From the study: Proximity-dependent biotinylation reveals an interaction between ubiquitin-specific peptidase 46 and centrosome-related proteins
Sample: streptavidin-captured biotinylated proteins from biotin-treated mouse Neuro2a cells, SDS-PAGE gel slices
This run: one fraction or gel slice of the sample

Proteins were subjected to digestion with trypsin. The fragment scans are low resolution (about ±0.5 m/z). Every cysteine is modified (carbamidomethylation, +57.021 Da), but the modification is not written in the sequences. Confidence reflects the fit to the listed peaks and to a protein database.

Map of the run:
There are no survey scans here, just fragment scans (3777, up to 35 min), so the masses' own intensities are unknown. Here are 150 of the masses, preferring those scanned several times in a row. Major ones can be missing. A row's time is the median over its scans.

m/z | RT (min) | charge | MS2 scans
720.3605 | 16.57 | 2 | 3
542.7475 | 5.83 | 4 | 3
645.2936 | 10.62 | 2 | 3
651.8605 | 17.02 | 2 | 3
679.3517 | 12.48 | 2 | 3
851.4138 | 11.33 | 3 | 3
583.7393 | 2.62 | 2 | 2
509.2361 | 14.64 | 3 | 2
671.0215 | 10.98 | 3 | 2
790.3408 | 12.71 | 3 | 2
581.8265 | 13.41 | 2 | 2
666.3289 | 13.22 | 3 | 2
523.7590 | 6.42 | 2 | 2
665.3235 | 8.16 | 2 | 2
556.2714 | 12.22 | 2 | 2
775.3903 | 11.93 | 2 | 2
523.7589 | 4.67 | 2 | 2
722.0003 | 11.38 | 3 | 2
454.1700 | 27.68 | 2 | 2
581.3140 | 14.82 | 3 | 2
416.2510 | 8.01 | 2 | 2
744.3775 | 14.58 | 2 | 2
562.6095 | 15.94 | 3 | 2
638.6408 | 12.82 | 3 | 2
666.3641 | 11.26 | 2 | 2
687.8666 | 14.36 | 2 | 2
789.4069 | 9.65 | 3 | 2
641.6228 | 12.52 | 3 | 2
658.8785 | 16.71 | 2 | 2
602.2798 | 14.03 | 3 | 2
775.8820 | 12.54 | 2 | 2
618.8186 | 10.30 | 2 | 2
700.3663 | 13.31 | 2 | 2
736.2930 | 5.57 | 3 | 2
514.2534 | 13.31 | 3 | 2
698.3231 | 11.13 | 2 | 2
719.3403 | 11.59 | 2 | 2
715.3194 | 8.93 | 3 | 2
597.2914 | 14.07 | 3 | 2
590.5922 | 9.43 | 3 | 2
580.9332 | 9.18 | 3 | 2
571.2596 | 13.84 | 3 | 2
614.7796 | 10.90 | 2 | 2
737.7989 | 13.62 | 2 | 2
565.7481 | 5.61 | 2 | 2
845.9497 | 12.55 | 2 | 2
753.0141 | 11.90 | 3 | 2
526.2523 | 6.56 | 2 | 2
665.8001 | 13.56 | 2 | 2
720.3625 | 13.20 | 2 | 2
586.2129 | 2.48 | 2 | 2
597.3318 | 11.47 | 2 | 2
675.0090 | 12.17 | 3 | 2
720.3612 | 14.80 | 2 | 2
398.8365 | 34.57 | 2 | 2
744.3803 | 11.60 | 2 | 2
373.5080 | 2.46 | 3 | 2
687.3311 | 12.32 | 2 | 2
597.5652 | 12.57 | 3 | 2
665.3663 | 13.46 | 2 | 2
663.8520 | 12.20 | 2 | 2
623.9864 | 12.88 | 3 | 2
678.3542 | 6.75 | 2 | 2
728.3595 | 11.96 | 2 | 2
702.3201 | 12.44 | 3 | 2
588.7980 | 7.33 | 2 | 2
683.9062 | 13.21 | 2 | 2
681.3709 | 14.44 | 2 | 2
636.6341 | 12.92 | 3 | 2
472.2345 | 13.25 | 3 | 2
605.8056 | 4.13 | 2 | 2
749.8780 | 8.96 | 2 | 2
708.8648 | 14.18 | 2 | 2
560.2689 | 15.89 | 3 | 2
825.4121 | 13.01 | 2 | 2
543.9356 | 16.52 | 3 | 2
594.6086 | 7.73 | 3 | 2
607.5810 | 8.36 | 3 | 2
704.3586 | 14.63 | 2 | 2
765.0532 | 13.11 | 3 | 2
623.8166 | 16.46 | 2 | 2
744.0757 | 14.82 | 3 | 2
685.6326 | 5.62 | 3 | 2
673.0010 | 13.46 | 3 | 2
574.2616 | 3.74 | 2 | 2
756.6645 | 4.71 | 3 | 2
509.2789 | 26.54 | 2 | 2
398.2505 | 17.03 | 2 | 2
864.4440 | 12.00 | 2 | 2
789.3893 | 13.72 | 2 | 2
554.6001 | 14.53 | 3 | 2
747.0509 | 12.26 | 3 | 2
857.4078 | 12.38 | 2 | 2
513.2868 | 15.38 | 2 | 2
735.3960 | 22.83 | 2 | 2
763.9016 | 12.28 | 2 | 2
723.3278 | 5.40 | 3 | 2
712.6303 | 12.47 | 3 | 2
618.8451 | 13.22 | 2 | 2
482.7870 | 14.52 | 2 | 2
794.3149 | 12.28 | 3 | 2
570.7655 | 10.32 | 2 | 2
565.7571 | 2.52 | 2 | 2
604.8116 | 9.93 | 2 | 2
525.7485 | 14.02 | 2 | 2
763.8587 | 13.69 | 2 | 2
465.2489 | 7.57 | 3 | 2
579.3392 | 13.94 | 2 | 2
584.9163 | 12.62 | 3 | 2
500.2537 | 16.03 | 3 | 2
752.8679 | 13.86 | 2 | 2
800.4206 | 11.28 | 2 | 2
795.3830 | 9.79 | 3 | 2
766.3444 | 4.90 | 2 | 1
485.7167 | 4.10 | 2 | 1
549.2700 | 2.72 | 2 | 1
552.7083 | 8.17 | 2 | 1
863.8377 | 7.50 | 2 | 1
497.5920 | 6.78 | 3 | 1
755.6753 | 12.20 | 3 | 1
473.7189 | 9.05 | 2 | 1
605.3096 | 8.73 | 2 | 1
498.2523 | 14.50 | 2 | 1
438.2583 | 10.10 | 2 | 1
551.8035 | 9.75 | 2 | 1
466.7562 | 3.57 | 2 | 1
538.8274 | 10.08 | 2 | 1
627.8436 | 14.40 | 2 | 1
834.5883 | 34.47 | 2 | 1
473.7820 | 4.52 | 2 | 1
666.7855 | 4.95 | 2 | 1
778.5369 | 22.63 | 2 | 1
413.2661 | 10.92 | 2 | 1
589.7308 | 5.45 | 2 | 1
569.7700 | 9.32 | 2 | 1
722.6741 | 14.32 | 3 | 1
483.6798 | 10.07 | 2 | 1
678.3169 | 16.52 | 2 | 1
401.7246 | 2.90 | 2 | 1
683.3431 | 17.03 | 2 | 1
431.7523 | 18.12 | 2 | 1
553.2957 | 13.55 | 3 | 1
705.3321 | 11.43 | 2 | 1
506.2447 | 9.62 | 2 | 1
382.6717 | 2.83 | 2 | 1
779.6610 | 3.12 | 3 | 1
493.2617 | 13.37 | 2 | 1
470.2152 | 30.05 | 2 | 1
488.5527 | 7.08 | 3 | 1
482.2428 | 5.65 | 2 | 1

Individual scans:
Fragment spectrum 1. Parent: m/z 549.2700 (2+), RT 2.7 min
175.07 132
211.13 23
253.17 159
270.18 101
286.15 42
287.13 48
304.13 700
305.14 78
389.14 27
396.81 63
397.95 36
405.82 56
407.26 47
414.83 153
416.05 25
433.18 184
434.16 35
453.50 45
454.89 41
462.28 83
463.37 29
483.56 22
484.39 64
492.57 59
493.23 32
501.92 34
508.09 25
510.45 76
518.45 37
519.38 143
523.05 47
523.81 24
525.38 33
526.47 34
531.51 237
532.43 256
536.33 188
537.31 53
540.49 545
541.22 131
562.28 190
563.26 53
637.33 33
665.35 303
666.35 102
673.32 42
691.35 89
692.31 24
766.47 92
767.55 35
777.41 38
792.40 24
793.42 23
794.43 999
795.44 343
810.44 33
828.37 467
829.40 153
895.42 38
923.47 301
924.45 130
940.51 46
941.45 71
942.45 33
Best match: LRHEEEER
Match confidence: 0.99
Protein: GRB10-interacting GYF protein 2 (Gigyf2, Q6Y7W8)
Marked peaks: y1+ (175.07) | b2-NH3+ (253.17) | b2+ (270.18) | y2-H2O+ (286.15) | y2-NH3+ (287.13) | y2+ (304.13) | b3+ (407.26) | y6++ (414.83) | y3+ (433.18) | y3+ M+1 (434.16) | b7++ (462.28) | b4-NH3+ (519.38) | b4+ (536.33) | b4+ M+1 (537.31) | p-H2O++ (540.49) | y4+ (562.28) | y4+ M+1 (563.26) | a5+ (637.33) | b5+ (665.35) | b5+ M+1 (666.35) | y5-H2O+ (673.32) | y5+ (691.35) | y5+ M+1 (692.31) | b6-NH3+ (777.41) | b6+ (794.43) | b6+ M+1 (795.44) | y6-H2O+ (810.44) | y6+ (828.37) | y6+ M+1 (829.40) | a7+ (895.42) | b7+ (923.47) | b7+ M+1 (924.45)

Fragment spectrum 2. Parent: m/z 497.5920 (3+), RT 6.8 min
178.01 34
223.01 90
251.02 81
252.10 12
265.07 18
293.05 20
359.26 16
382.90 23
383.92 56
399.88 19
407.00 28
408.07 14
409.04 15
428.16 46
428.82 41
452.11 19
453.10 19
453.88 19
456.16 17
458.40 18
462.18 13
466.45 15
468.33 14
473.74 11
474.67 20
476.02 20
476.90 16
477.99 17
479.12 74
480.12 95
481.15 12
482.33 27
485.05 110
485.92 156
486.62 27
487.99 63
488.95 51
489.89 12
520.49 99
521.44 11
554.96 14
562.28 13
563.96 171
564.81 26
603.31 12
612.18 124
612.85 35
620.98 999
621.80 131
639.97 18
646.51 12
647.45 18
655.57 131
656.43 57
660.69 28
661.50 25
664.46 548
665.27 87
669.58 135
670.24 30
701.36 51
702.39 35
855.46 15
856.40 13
Best match: YSNSALGHVNSTIK
Match confidence: 0.99
Protein: Reticulon-4 (Rtn4, Q99P72)
Marked peaks: a2+ (223.01) | b2+ (251.02) | y8++ (428.16) | y9++ (485.05) | y10++ (520.49) | y11++ (563.96) | y12-H2O++ or y12-NH3++ (612.18) | y12++ (620.98) | y13-H2O++ (655.57) | y13++ (664.46)

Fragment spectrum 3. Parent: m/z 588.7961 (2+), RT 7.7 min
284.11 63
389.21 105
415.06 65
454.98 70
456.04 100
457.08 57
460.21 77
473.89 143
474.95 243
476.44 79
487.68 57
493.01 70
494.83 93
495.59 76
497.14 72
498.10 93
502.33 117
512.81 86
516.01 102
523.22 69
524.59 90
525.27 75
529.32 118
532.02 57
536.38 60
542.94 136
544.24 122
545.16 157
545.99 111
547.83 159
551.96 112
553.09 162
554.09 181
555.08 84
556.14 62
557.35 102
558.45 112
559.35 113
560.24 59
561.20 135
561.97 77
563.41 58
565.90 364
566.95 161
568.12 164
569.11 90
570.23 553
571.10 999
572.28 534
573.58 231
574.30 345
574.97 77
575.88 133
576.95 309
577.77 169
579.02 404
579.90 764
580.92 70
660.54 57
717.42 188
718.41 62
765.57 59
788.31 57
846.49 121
Best match: GASDEGASLTLR
Match confidence: 0.99
Protein: Obscurin-like protein 1 (Obsl1, D3YYU8)
Marked peaks: y3+ (389.21) | b5+ (460.21) | y4+ (502.33) | b7-H2O+ (570.23) | p-H2O++ (579.90) | y6+ (660.54) | y7+ (717.42) | y7+ M+1 (718.41) | b9+ (788.31) | y8+ (846.49)

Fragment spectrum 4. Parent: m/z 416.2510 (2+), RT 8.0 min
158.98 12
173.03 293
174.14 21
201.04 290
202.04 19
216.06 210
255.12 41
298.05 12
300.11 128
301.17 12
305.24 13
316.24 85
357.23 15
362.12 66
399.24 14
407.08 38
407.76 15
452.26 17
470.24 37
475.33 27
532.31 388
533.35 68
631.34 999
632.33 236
Best match: SLVGLGGTK
Match confidence: 0.99
Protein: Keratin, type II cytoskeletal 2 epidermal (KRT2, P35908, Homo sapiens) (or a close relative), a common contaminant
Marked peaks: a2+ (173.03) | b2+ (201.04) | b3+ (300.11) | y7++ (316.24) | b4+ (357.23) | y4+ (362.12) | p-H2O++ (407.08) | b5-H2O+ (452.26) | b5+ (470.24) | y5+ (475.33) | y6+ (532.31) | y6+ M+1 (533.35) | y7+ (631.34) | y7+ M+1 (632.33)

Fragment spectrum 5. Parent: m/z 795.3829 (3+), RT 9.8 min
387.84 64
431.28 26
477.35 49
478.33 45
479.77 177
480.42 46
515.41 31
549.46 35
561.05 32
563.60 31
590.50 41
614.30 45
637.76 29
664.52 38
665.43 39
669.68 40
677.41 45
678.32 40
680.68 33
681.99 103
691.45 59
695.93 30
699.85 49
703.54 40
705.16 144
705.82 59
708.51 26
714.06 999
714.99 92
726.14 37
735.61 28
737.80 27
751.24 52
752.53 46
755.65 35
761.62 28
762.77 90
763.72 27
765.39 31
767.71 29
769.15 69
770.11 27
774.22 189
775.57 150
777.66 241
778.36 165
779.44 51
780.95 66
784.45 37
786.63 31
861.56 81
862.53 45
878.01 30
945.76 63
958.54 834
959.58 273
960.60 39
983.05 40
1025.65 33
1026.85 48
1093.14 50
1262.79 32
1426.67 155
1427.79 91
Best match: AEADKVYTFTDNAPSPSIGSASR
Match confidence: 0.99
Protein: Zinc finger protein 608 (Znf608, Q56A10)
Marked peaks: y5+ (477.35) | y10++ (479.77) | y6+ (590.50) | b6+ (614.30) | y7+ (677.41) | b13-H2O++ or y20+++ (705.16) | b13++ (714.06) | b14++ (762.77) | y8+ (774.22) | b7+ (777.66) | y9+ (861.56) | y9+ M+1 (862.53) | y10+ (958.54) | y10+ M+1 (959.58) | b19++ (983.05) | b9+ (1025.65) | b13+ (1426.67) | b13+ M+1 (1427.79)

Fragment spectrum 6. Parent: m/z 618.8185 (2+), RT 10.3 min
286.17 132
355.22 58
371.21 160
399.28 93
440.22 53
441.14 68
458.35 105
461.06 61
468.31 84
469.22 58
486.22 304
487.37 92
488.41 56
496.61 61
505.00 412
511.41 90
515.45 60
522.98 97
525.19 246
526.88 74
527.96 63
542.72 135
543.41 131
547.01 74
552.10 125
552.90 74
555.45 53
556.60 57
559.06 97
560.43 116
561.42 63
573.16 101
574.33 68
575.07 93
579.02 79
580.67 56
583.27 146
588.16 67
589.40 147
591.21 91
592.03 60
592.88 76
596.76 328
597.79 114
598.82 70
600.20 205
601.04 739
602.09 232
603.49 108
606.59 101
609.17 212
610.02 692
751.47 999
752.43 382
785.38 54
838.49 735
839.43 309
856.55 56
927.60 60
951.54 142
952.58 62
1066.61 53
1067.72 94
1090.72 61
Best match: LGDLSPAMAAYK
Match confidence: 0.99
Protein: Gem-associated protein 5 (Gemin5, Q8BX17)
Marked peaks: b3+ (286.17) | a4+ (371.21) | b4+ (399.28) | a5+ (458.35) | b5-H2O+ (468.31) | b5+ (486.22) | b5+ M+1 (487.37) | y5+ or b6+ (583.27) | p-H2O++ (610.02) | y7+ (751.47) | y7+ M+1 (752.43) | b8+ (785.38) | y8+ (838.49) | y8+ M+1 (839.43) | b9+ (856.55) | b10+ (927.60) | y9+ (951.54) | y9+ M+1 (952.58) | y10+ (1066.61) | b11+ (1090.72)

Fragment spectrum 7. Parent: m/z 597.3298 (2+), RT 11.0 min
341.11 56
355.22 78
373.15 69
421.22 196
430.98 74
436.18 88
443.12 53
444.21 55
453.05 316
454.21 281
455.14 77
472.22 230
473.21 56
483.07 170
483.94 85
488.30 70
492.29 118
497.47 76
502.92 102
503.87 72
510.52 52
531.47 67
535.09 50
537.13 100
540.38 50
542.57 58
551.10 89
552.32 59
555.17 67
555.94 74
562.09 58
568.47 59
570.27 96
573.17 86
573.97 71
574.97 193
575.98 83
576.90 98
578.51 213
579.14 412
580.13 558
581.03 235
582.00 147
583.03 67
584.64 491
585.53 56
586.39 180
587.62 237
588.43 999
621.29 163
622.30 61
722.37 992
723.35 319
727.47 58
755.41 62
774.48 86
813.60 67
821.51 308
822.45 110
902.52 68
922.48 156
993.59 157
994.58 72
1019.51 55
Best match: LSATVTEAFVR
Match confidence: 0.99
Protein: Valine--tRNA ligase (Vars1, Q9Z1Q9)
Marked peaks: b4-H2O+ (355.22) | b4+ (373.15) | y3+ (421.22) | b5+ (472.22) | b5+ M+1 (473.21) | y4+ (492.29) | b6+ (573.17) | p-H2O++ (588.43) | y5+ (621.29) | y5+ M+1 (622.30) | y6+ (722.37) | y6+ M+1 (723.35) | b8-H2O+ (755.41) | y7+ (821.51) | y7+ M+1 (822.45) | b9-H2O+ (902.52) | y8+ (922.48) | y9+ (993.59) | y9+ M+1 (994.58) | b10+ (1019.51)

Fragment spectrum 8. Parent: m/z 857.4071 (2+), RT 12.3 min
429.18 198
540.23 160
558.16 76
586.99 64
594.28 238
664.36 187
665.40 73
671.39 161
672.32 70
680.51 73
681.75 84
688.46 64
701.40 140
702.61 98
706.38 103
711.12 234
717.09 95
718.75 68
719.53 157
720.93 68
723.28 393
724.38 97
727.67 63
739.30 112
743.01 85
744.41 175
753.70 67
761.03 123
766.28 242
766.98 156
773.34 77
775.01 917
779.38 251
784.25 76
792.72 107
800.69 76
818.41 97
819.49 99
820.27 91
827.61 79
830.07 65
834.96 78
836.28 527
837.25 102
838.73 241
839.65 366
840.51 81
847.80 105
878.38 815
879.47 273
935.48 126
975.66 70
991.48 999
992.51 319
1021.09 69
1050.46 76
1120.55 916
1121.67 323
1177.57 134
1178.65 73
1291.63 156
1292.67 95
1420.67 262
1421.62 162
Best match: LGEHNIDVLEGNEQF
Match confidence: 0.99
Protein: Trypsin (P00761, Sus scrofa), a common contaminant
Marked peaks: y5+ (594.28) | b6+ (664.36) | b6+ M+1 (665.40) | y6+ (723.28) | y6+ M+1 (724.38) | b14++ (775.01) | b7+ (779.38) | y7+ (836.28) | y7+ M+1 (837.25) | b8+ (878.38) | b8+ M+1 (879.47) | y8+ (935.48) | b9+ (991.48) | b9+ M+1 (992.51) | y9+ (1050.46) | b10+ (1120.55) | b10+ M+1 (1121.67) | b11+ (1177.57) | b11+ M+1 (1178.65) | b12+ (1291.63) | b12+ M+1 (1292.67) | b13+ (1420.67) | b13+ M+1 (1421.62)

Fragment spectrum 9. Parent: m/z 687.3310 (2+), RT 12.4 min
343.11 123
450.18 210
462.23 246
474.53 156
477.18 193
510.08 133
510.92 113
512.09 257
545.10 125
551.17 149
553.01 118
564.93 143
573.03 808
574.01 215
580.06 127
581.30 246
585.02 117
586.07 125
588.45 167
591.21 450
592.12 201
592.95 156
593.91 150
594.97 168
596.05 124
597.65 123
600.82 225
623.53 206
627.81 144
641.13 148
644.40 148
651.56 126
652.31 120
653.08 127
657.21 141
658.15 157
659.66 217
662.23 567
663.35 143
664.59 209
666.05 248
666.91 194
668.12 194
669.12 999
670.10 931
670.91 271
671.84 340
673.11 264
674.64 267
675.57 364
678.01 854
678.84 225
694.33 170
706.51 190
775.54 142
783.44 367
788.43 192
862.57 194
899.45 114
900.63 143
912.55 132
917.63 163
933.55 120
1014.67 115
Best match: [Gln->pyro-Glu]-QSLEASLAETEGR
Match confidence: 0.99
Protein: Keratin, type I cytoskeletal 10 (KRT10, P13645, Homo sapiens) (or a close relative), a common contaminant
Marked peaks: y3-H2O+ (343.11) | y4+ (462.23) | b5+ (512.09) | y11++ (588.45) | y5+ (591.21) | y5+ M+1 (592.12) | y6+ (662.23) | y6+ M+1 (663.35) | p-H2O++ (678.01) | b7-H2O+ (694.33) | b8+ (783.44) | y9+ (933.55)

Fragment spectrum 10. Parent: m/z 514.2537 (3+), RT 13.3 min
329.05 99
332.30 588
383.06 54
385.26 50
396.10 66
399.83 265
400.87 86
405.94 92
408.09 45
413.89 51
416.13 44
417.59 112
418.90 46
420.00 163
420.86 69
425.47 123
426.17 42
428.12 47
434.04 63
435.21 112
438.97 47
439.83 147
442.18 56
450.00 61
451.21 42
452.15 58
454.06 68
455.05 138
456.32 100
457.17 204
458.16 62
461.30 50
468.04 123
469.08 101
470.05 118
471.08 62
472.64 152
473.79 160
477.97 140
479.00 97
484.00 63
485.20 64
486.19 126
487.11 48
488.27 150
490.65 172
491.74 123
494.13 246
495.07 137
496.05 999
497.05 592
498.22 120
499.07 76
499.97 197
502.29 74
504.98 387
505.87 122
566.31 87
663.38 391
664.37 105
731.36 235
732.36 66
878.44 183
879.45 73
Best match: KAESAEDFPMLFR
Match confidence: 0.99
Protein: Acetyl-CoA carboxylase 2 (Acacb, E9Q4Z2)
Marked peaks: b3+ (329.05) | y5++ (332.30) | y6++ (405.94) | b4+ (416.13) | y3+ (435.21) | b8++ (439.83) | b9++ (488.27) | y4+ (566.31) | y5+ (663.38) | y5+ M+1 (664.37) | b7+ (731.36) | b7+ M+1 (732.36) | b8+ (878.44) | b8+ M+1 (879.45)

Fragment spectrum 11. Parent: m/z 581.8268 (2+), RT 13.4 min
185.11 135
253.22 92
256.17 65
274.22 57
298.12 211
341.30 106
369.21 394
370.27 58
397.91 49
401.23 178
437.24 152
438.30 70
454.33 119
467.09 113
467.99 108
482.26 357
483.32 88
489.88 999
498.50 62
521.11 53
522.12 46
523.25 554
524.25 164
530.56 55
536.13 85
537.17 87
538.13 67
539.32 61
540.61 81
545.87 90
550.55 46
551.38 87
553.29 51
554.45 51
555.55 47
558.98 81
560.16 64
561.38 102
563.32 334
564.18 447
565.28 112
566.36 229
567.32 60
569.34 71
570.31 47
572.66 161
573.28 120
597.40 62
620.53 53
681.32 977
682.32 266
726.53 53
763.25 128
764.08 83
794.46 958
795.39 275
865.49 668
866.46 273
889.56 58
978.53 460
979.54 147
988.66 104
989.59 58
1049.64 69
Best match: LALALDEYVR
Match confidence: 0.99
Protein: Protein WWC2 (Wwc2, Q6NXJ0)
Marked peaks: b2+ (185.11) | y2-H2O+ (256.17) | y2+ (274.22) | b3+ (298.12) | y5++ or a4+ (341.30) | b4+ (369.21) | b4+ M+1 (370.27) | y6++ (397.91) | y3+ (437.24) | a5+ (454.33) | b5+ (482.26) | b5+ M+1 (483.32) | y8++ (489.88) | y4+ (566.36) | y4+ M+1 (567.32) | a6+ (569.34) | p-H2O++ (572.66) | b6+ (597.40) | y5+ (681.32) | y5+ M+1 (682.32) | b7+ (726.53) | y6+ (794.46) | y6+ M+1 (795.39) | y7+ (865.49) | y7+ M+1 (866.46) | b8+ (889.56) | y8+ (978.53) | y8+ M+1 (979.54) | b9+ (988.66) | b9+ M+1 (989.59) | y9+ (1049.64)

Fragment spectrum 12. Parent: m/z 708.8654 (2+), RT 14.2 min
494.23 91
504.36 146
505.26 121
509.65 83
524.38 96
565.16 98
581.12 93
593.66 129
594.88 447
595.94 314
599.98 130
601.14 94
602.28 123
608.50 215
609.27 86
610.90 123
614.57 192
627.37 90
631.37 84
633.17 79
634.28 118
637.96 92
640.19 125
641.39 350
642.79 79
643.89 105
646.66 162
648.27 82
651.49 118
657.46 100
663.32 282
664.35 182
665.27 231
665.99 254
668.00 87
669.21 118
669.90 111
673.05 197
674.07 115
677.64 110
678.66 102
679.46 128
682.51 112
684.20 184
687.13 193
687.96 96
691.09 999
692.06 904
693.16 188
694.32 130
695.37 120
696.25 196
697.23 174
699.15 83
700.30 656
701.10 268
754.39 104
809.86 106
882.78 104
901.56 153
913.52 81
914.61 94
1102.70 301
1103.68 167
Best match: NSISNFLHSLER
Match confidence: 0.99
Protein: Acetyl-CoA carboxylase 1 (Acaca, Q5SWU9)
Marked peaks: y4+ (504.36) | y10++ (608.50) | y5+ (641.39) | y11-H2O++ (642.79) | b6+ (663.32) | p-H2O++ (700.30) | y6+ (754.39) | y7+ (901.56) | b8+ (913.52) | y9+ (1102.70) | y9+ M+1 (1103.68)

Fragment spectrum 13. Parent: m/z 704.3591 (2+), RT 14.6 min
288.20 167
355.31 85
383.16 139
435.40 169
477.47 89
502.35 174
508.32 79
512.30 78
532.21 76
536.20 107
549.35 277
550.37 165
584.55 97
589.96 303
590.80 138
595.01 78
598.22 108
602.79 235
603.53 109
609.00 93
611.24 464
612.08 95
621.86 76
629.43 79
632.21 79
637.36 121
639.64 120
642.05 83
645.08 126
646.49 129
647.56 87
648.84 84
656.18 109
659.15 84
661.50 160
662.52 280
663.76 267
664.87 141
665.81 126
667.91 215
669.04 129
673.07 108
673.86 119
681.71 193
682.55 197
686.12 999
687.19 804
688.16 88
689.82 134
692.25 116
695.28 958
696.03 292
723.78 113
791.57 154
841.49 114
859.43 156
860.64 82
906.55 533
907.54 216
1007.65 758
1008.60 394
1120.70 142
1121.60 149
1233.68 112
Best match: ADTLTDEINFLR
Match confidence: 0.99
Protein: Keratin, type II cytoskeletal 6A (KRT6A, P02538, Homo sapiens) (or a close relative), a common contaminant
Marked peaks: b3+ or y2+ (288.20) | y3+ (435.40) | b5+ (502.35) | y4+ (549.35) | y10++ (611.24) | y5+ (662.52) | p-H2O++ (695.28) | y6+ (791.57) | b8-H2O+ (841.49) | b8+ (859.43) | y7+ (906.55) | y7+ M+1 (907.54) | y8+ (1007.65) | y8+ M+1 (1008.60) | y9+ (1120.70) | b11+ (1233.68)

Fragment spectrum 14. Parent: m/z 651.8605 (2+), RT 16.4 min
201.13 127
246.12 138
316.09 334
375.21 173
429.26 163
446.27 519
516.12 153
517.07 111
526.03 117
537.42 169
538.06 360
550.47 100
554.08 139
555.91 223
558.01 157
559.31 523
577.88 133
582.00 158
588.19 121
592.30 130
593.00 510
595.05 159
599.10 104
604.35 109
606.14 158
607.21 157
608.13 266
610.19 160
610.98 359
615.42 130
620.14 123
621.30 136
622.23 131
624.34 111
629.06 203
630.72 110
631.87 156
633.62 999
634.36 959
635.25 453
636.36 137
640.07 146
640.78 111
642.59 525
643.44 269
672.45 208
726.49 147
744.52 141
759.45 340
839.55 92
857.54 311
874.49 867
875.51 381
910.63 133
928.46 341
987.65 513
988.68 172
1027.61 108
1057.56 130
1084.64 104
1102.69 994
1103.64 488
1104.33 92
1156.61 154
Best match: SLDLDSIIAEVK
Match confidence: 0.99
Protein: Keratin, type II cytoskeletal 1 (KRT1, P04264, Homo sapiens) (or a close relative), a common contaminant
Marked peaks: b2+ (201.13) | y2+ (246.12) | b3+ (316.09) | y3+ (375.21) | b4+ (429.26) | y4+ (446.27) | y5+ (559.31) | p-H2O++ (642.59) | y6+ (672.45) | b7+ (744.52) | y7+ (759.45) | b8-H2O+ (839.55) | b8+ (857.54) | y8+ (874.49) | y8+ M+1 (875.51) | b9+ (928.46) | y9+ (987.65) | y9+ M+1 (988.68) | b10+ (1057.56) | y10-H2O+ (1084.64) | y10+ (1102.69) | y10+ M+1 (1103.64) | b11+ (1156.61)

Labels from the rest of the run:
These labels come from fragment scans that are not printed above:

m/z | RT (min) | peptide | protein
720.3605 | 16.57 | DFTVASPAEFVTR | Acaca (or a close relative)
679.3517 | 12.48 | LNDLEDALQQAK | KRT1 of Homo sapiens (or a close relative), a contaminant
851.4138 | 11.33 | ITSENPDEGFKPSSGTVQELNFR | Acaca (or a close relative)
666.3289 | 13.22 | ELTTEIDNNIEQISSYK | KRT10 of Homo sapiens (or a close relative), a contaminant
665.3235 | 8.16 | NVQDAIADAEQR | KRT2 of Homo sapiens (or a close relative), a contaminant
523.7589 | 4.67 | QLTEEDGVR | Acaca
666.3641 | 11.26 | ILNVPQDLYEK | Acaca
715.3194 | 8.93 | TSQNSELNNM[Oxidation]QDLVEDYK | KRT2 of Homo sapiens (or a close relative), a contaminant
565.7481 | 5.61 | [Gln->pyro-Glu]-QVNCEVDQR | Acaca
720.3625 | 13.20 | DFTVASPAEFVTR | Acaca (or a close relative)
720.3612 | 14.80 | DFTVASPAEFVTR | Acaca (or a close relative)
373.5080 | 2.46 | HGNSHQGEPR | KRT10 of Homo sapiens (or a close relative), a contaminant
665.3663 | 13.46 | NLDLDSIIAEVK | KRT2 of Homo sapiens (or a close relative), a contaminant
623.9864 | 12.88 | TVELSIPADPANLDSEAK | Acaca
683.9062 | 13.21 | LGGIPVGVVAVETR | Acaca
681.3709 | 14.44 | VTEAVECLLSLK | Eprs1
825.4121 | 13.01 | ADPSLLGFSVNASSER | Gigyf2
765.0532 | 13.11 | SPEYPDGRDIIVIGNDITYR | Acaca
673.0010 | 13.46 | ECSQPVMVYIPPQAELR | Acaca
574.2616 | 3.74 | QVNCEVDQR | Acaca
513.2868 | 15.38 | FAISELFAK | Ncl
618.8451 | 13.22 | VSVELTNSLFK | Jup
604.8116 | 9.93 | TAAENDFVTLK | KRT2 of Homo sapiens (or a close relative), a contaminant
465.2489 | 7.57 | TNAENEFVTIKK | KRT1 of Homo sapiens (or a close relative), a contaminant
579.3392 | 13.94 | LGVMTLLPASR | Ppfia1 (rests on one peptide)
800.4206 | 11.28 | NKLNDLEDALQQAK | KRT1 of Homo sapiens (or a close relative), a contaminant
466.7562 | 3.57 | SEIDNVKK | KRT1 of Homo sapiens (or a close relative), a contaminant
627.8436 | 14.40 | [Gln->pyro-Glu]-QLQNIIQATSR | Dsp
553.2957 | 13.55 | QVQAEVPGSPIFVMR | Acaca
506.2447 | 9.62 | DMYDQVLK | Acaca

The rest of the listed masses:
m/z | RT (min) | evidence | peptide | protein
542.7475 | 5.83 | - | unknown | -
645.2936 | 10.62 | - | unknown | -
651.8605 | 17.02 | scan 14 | SLDLDSIIAEVK | KRT1 of Homo sapiens (or a close relative), a contaminant
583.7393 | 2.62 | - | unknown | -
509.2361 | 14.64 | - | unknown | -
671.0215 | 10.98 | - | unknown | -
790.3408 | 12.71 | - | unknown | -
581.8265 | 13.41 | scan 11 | LALALDEYVR | Wwc2
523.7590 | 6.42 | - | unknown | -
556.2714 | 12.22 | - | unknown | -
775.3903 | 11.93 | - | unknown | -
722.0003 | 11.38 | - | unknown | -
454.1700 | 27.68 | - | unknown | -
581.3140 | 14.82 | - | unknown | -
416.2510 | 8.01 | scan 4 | SLVGLGGTK | KRT2 of Homo sapiens (or a close relative), a contaminant
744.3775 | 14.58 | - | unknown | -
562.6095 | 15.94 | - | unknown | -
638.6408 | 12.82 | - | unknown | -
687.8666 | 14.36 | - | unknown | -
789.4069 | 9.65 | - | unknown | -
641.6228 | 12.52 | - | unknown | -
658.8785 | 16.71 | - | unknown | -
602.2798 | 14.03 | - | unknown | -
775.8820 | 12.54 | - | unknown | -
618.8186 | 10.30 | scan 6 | LGDLSPAMAAYK | Gemin5
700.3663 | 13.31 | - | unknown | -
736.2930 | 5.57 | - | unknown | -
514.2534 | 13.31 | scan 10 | KAESAEDFPMLFR | Acacb
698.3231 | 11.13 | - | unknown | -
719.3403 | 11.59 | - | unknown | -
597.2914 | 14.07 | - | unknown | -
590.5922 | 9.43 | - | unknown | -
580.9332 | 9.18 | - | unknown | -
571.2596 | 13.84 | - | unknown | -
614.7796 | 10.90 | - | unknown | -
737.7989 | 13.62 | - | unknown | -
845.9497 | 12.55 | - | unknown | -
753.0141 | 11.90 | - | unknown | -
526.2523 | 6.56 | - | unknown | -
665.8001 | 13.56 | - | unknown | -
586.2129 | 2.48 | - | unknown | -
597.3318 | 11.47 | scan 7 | LSATVTEAFVR | Vars1
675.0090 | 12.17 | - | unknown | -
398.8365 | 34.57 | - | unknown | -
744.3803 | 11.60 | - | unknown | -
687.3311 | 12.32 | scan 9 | [Gln->pyro-Glu]-QSLEASLAETEGR | KRT10 of Homo sapiens (or a close relative), a contaminant
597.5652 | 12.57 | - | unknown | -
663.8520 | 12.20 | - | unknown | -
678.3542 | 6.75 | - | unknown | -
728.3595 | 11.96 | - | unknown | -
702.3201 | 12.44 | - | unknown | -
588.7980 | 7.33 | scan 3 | GASDEGASLTLR | Obsl1
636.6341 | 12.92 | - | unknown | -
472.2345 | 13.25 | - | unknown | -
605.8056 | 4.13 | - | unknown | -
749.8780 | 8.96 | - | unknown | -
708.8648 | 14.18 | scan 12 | NSISNFLHSLER | Acaca
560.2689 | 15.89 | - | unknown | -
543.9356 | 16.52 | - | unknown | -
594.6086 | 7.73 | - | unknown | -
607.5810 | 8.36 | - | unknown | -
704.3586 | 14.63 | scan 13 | ADTLTDEINFLR | KRT6A of Homo sapiens (or a close relative), a contaminant
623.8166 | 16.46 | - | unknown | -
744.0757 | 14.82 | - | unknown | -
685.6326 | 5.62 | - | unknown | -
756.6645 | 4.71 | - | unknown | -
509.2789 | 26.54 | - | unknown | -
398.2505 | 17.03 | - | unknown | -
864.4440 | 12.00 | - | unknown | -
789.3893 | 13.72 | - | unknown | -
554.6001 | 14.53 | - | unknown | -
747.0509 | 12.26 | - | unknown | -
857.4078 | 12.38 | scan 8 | LGEHNIDVLEGNEQF | Trypsin (P00761) of Sus scrofa, a contaminant
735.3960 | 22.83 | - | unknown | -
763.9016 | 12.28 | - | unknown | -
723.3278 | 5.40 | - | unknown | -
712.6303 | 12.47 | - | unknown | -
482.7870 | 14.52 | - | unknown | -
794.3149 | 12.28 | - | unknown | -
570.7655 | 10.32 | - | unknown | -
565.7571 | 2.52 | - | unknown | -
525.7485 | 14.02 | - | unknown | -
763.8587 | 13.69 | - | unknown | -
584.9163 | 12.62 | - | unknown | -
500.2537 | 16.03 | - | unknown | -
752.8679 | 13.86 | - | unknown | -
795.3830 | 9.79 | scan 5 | AEADKVYTFTDNAPSPSIGSASR | Znf608
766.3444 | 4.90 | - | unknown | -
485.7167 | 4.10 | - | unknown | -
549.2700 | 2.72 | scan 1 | LRHEEEER | Gigyf2
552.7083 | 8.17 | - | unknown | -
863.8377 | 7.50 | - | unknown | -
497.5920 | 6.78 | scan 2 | YSNSALGHVNSTIK | Rtn4
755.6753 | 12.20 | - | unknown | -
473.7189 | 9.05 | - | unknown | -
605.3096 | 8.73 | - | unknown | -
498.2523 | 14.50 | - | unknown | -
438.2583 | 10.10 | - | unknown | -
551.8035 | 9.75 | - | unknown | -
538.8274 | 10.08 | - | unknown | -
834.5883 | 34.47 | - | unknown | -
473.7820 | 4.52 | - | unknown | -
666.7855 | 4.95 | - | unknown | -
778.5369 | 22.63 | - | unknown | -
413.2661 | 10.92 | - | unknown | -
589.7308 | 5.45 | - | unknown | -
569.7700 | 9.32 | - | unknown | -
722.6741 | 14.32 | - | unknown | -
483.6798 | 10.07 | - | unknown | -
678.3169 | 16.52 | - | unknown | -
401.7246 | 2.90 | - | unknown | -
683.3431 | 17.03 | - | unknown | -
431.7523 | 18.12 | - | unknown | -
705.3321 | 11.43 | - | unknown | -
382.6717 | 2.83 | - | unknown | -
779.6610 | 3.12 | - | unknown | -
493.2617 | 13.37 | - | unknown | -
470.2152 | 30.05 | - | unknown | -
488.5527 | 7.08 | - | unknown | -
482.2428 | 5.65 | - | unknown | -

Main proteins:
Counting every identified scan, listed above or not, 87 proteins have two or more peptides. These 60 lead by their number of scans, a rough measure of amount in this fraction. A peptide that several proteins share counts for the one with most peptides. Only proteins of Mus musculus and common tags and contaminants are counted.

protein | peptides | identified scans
Acetyl-CoA carboxylase 1 (Acaca, Q5SWU9) | 119 | 212
Keratin, type I cytoskeletal 10 (KRT10, P13645, Homo sapiens), a common contaminant | 45 | 92
Keratin, type II cytoskeletal 1 (KRT1, P04264, Homo sapiens), a common contaminant | 55 | 91
Keratin, type II cytoskeletal 2 epidermal (KRT2, P35908, Homo sapiens), a common contaminant | 58 | 74
Pyruvate carboxylase, mitochondrial (Pc, Q05920) | 39 | 48
GRB10-interacting GYF protein 2 (Gigyf2, Q6Y7W8) | 28 | 31
Acetyl-CoA carboxylase 2 (Acacb, E9Q4Z2) | 25 | 26
Bifunctional glutamate/proline--tRNA ligase (Eprs1, Q8CGC7) | 24 | 26
Reticulon-4 (Rtn4, Q99P72) | 20 | 23
Coatomer subunit alpha (Copa, Q8CIE6) | 19 | 20
Dynactin subunit 1 (Dctn1, O08788) | 19 | 19
Keratin, type II cytoskeletal 5 (KRT5, P13647, Homo sapiens), a common contaminant | 15 | 17
Keratin, type I cytoskeletal 9 (KRT9, P35527, Homo sapiens), a common contaminant | 13 | 16
Trypsin (P00761, Sus scrofa), a common contaminant | 5 | 16
Keratin, type II cytoskeletal 5 (Krt5, Q922U2), a common contaminant | 12 | 15
Protein WWC2 (Wwc2, Q6NXJ0) | 12 | 13
Vigilin (Hdlbp, Q8VDJ3) | 12 | 12
Ubiquitin-associated protein 2-like (Ubap2l, Q80X50) | 11 | 12
Keratin, type II cytoskeletal 6A (KRT6A, P02538, Homo sapiens), a common contaminant | 9 | 12
Structural maintenance of chromosomes protein 4 (Smc4, Q8CG47) | 10 | 10
Keratin, type I cytoskeletal 17 (Krt17, Q9QWL7), a common contaminant | 9 | 10
Keratin, type I cytoskeletal 14 (KRT14, P02533, Homo sapiens), a common contaminant | 9 | 10
Desmoglein-1 (DSG1, Q02413, Homo sapiens), a common contaminant | 6 | 10
Structural maintenance of chromosomes protein 2 (Smc2, Q8CG48) | 9 | 9
Sickle tail protein (Skt, A2AQ25) | 8 | 8
Breakpoint cluster region protein (Bcr, Q6PAJ1) | 7 | 7
Valine--tRNA ligase (Vars1, Q9Z1Q9) | 7 | 7
Junction plakoglobin (Jup, Q02257) | 5 | 7
Phosphatidylinositide phosphatase SAC2 (Inpp5f, Q8CDA1) | 6 | 6
Desmoplakin (Dsp, E9Q557) | 6 | 6
PH domain leucine-rich repeat-containing protein phosphatase 2 (Phlpp2, Q8BXA7) | 6 | 6
Enhancer of mRNA-decapping protein 4 (Edc4, Q3UJB9) | 6 | 6
C-Jun-amino-terminal kinase-interacting protein 3 (Mapk8ip3, Q9ESN9) | 6 | 6
Isoleucine--tRNA ligase, cytoplasmic (Iars1, Q8BU30) | 6 | 6
Tight junction protein 2 (Tjp2, Q9Z0U1) | 5 | 5
Rab3 GTPase-activating protein non-catalytic subunit (Rab3gap2, Q8BMG7) | 5 | 5
PAS domain-containing serine/threonine-protein kinase (Pask, Q8CEE6) | 5 | 5
Ras association (RalGDS/AF-6) and pleckstrin homology domains 1 (Raph1, F2Z3U3) | 5 | 5
Zinc finger protein 608 (Znf608, Q56A10) | 4 | 4
Elongator complex protein 1 (Elp1, Q7TT37) | 4 | 4
Splicing factor 3B subunit 1 (Sf3b1, Q99NB9) | 4 | 4
Kinesin-like protein KIF14 (Kif14, L0N7N1) | 4 | 4
Deubiquitinating protein VCPIP1 (Vcpip1, Q8CDG3) | 4 | 4
Keratin, type I cytoskeletal 16 (KRT16, P08779, Homo sapiens), a common contaminant | 4 | 4
Nucleolin (Ncl, P09405) | 3 | 4
Tripeptidyl-peptidase 2 (Tpp2, Q64514) | 3 | 3
Afadin (Afdn, Q9QZQ1) | 3 | 3
AP2-associated protein kinase 1 (Aak1, Q3UHJ0) | 3 | 3
Band 4.1-like protein 2 (Epb41l2, O70318) | 3 | 3
Insulin receptor substrate 2 (Irs2, P81122) | 3 | 3
EH domain-binding protein 1 (Ehbp1, Q69ZW3) | 3 | 3
Phosphatidylinositol 3,4,5-trisphosphate 5-phosphatase 2 (Inppl1, Q6P549) | 3 | 3
PH domain leucine-rich repeat-containing protein phosphatase 1 (Phlpp1, Q8CHE4) | 3 | 3
UDP-glucose:glycoprotein glucosyltransferase 1 (Uggt1, Q6P5E4) | 3 | 3
Gem-associated protein 5 (Gemin5, Q8BX17) | 3 | 3
Ubiquitin carboxyl-terminal hydrolase 47 (Usp47, Q8BY87) | 3 | 3
WD repeat-containing protein 62 (Wdr62, Q3U3T8) | 3 | 3
Protocadherin 1 (Pcdh1, Q8CFX3) | 3 | 3
Hemoglobin subunit alpha (HBA, P01966, Bos taurus), a common contaminant | 2 | 3
Keratin, type II cytoskeletal 79 (Krt79, Q8VED5), a common contaminant | 2 | 2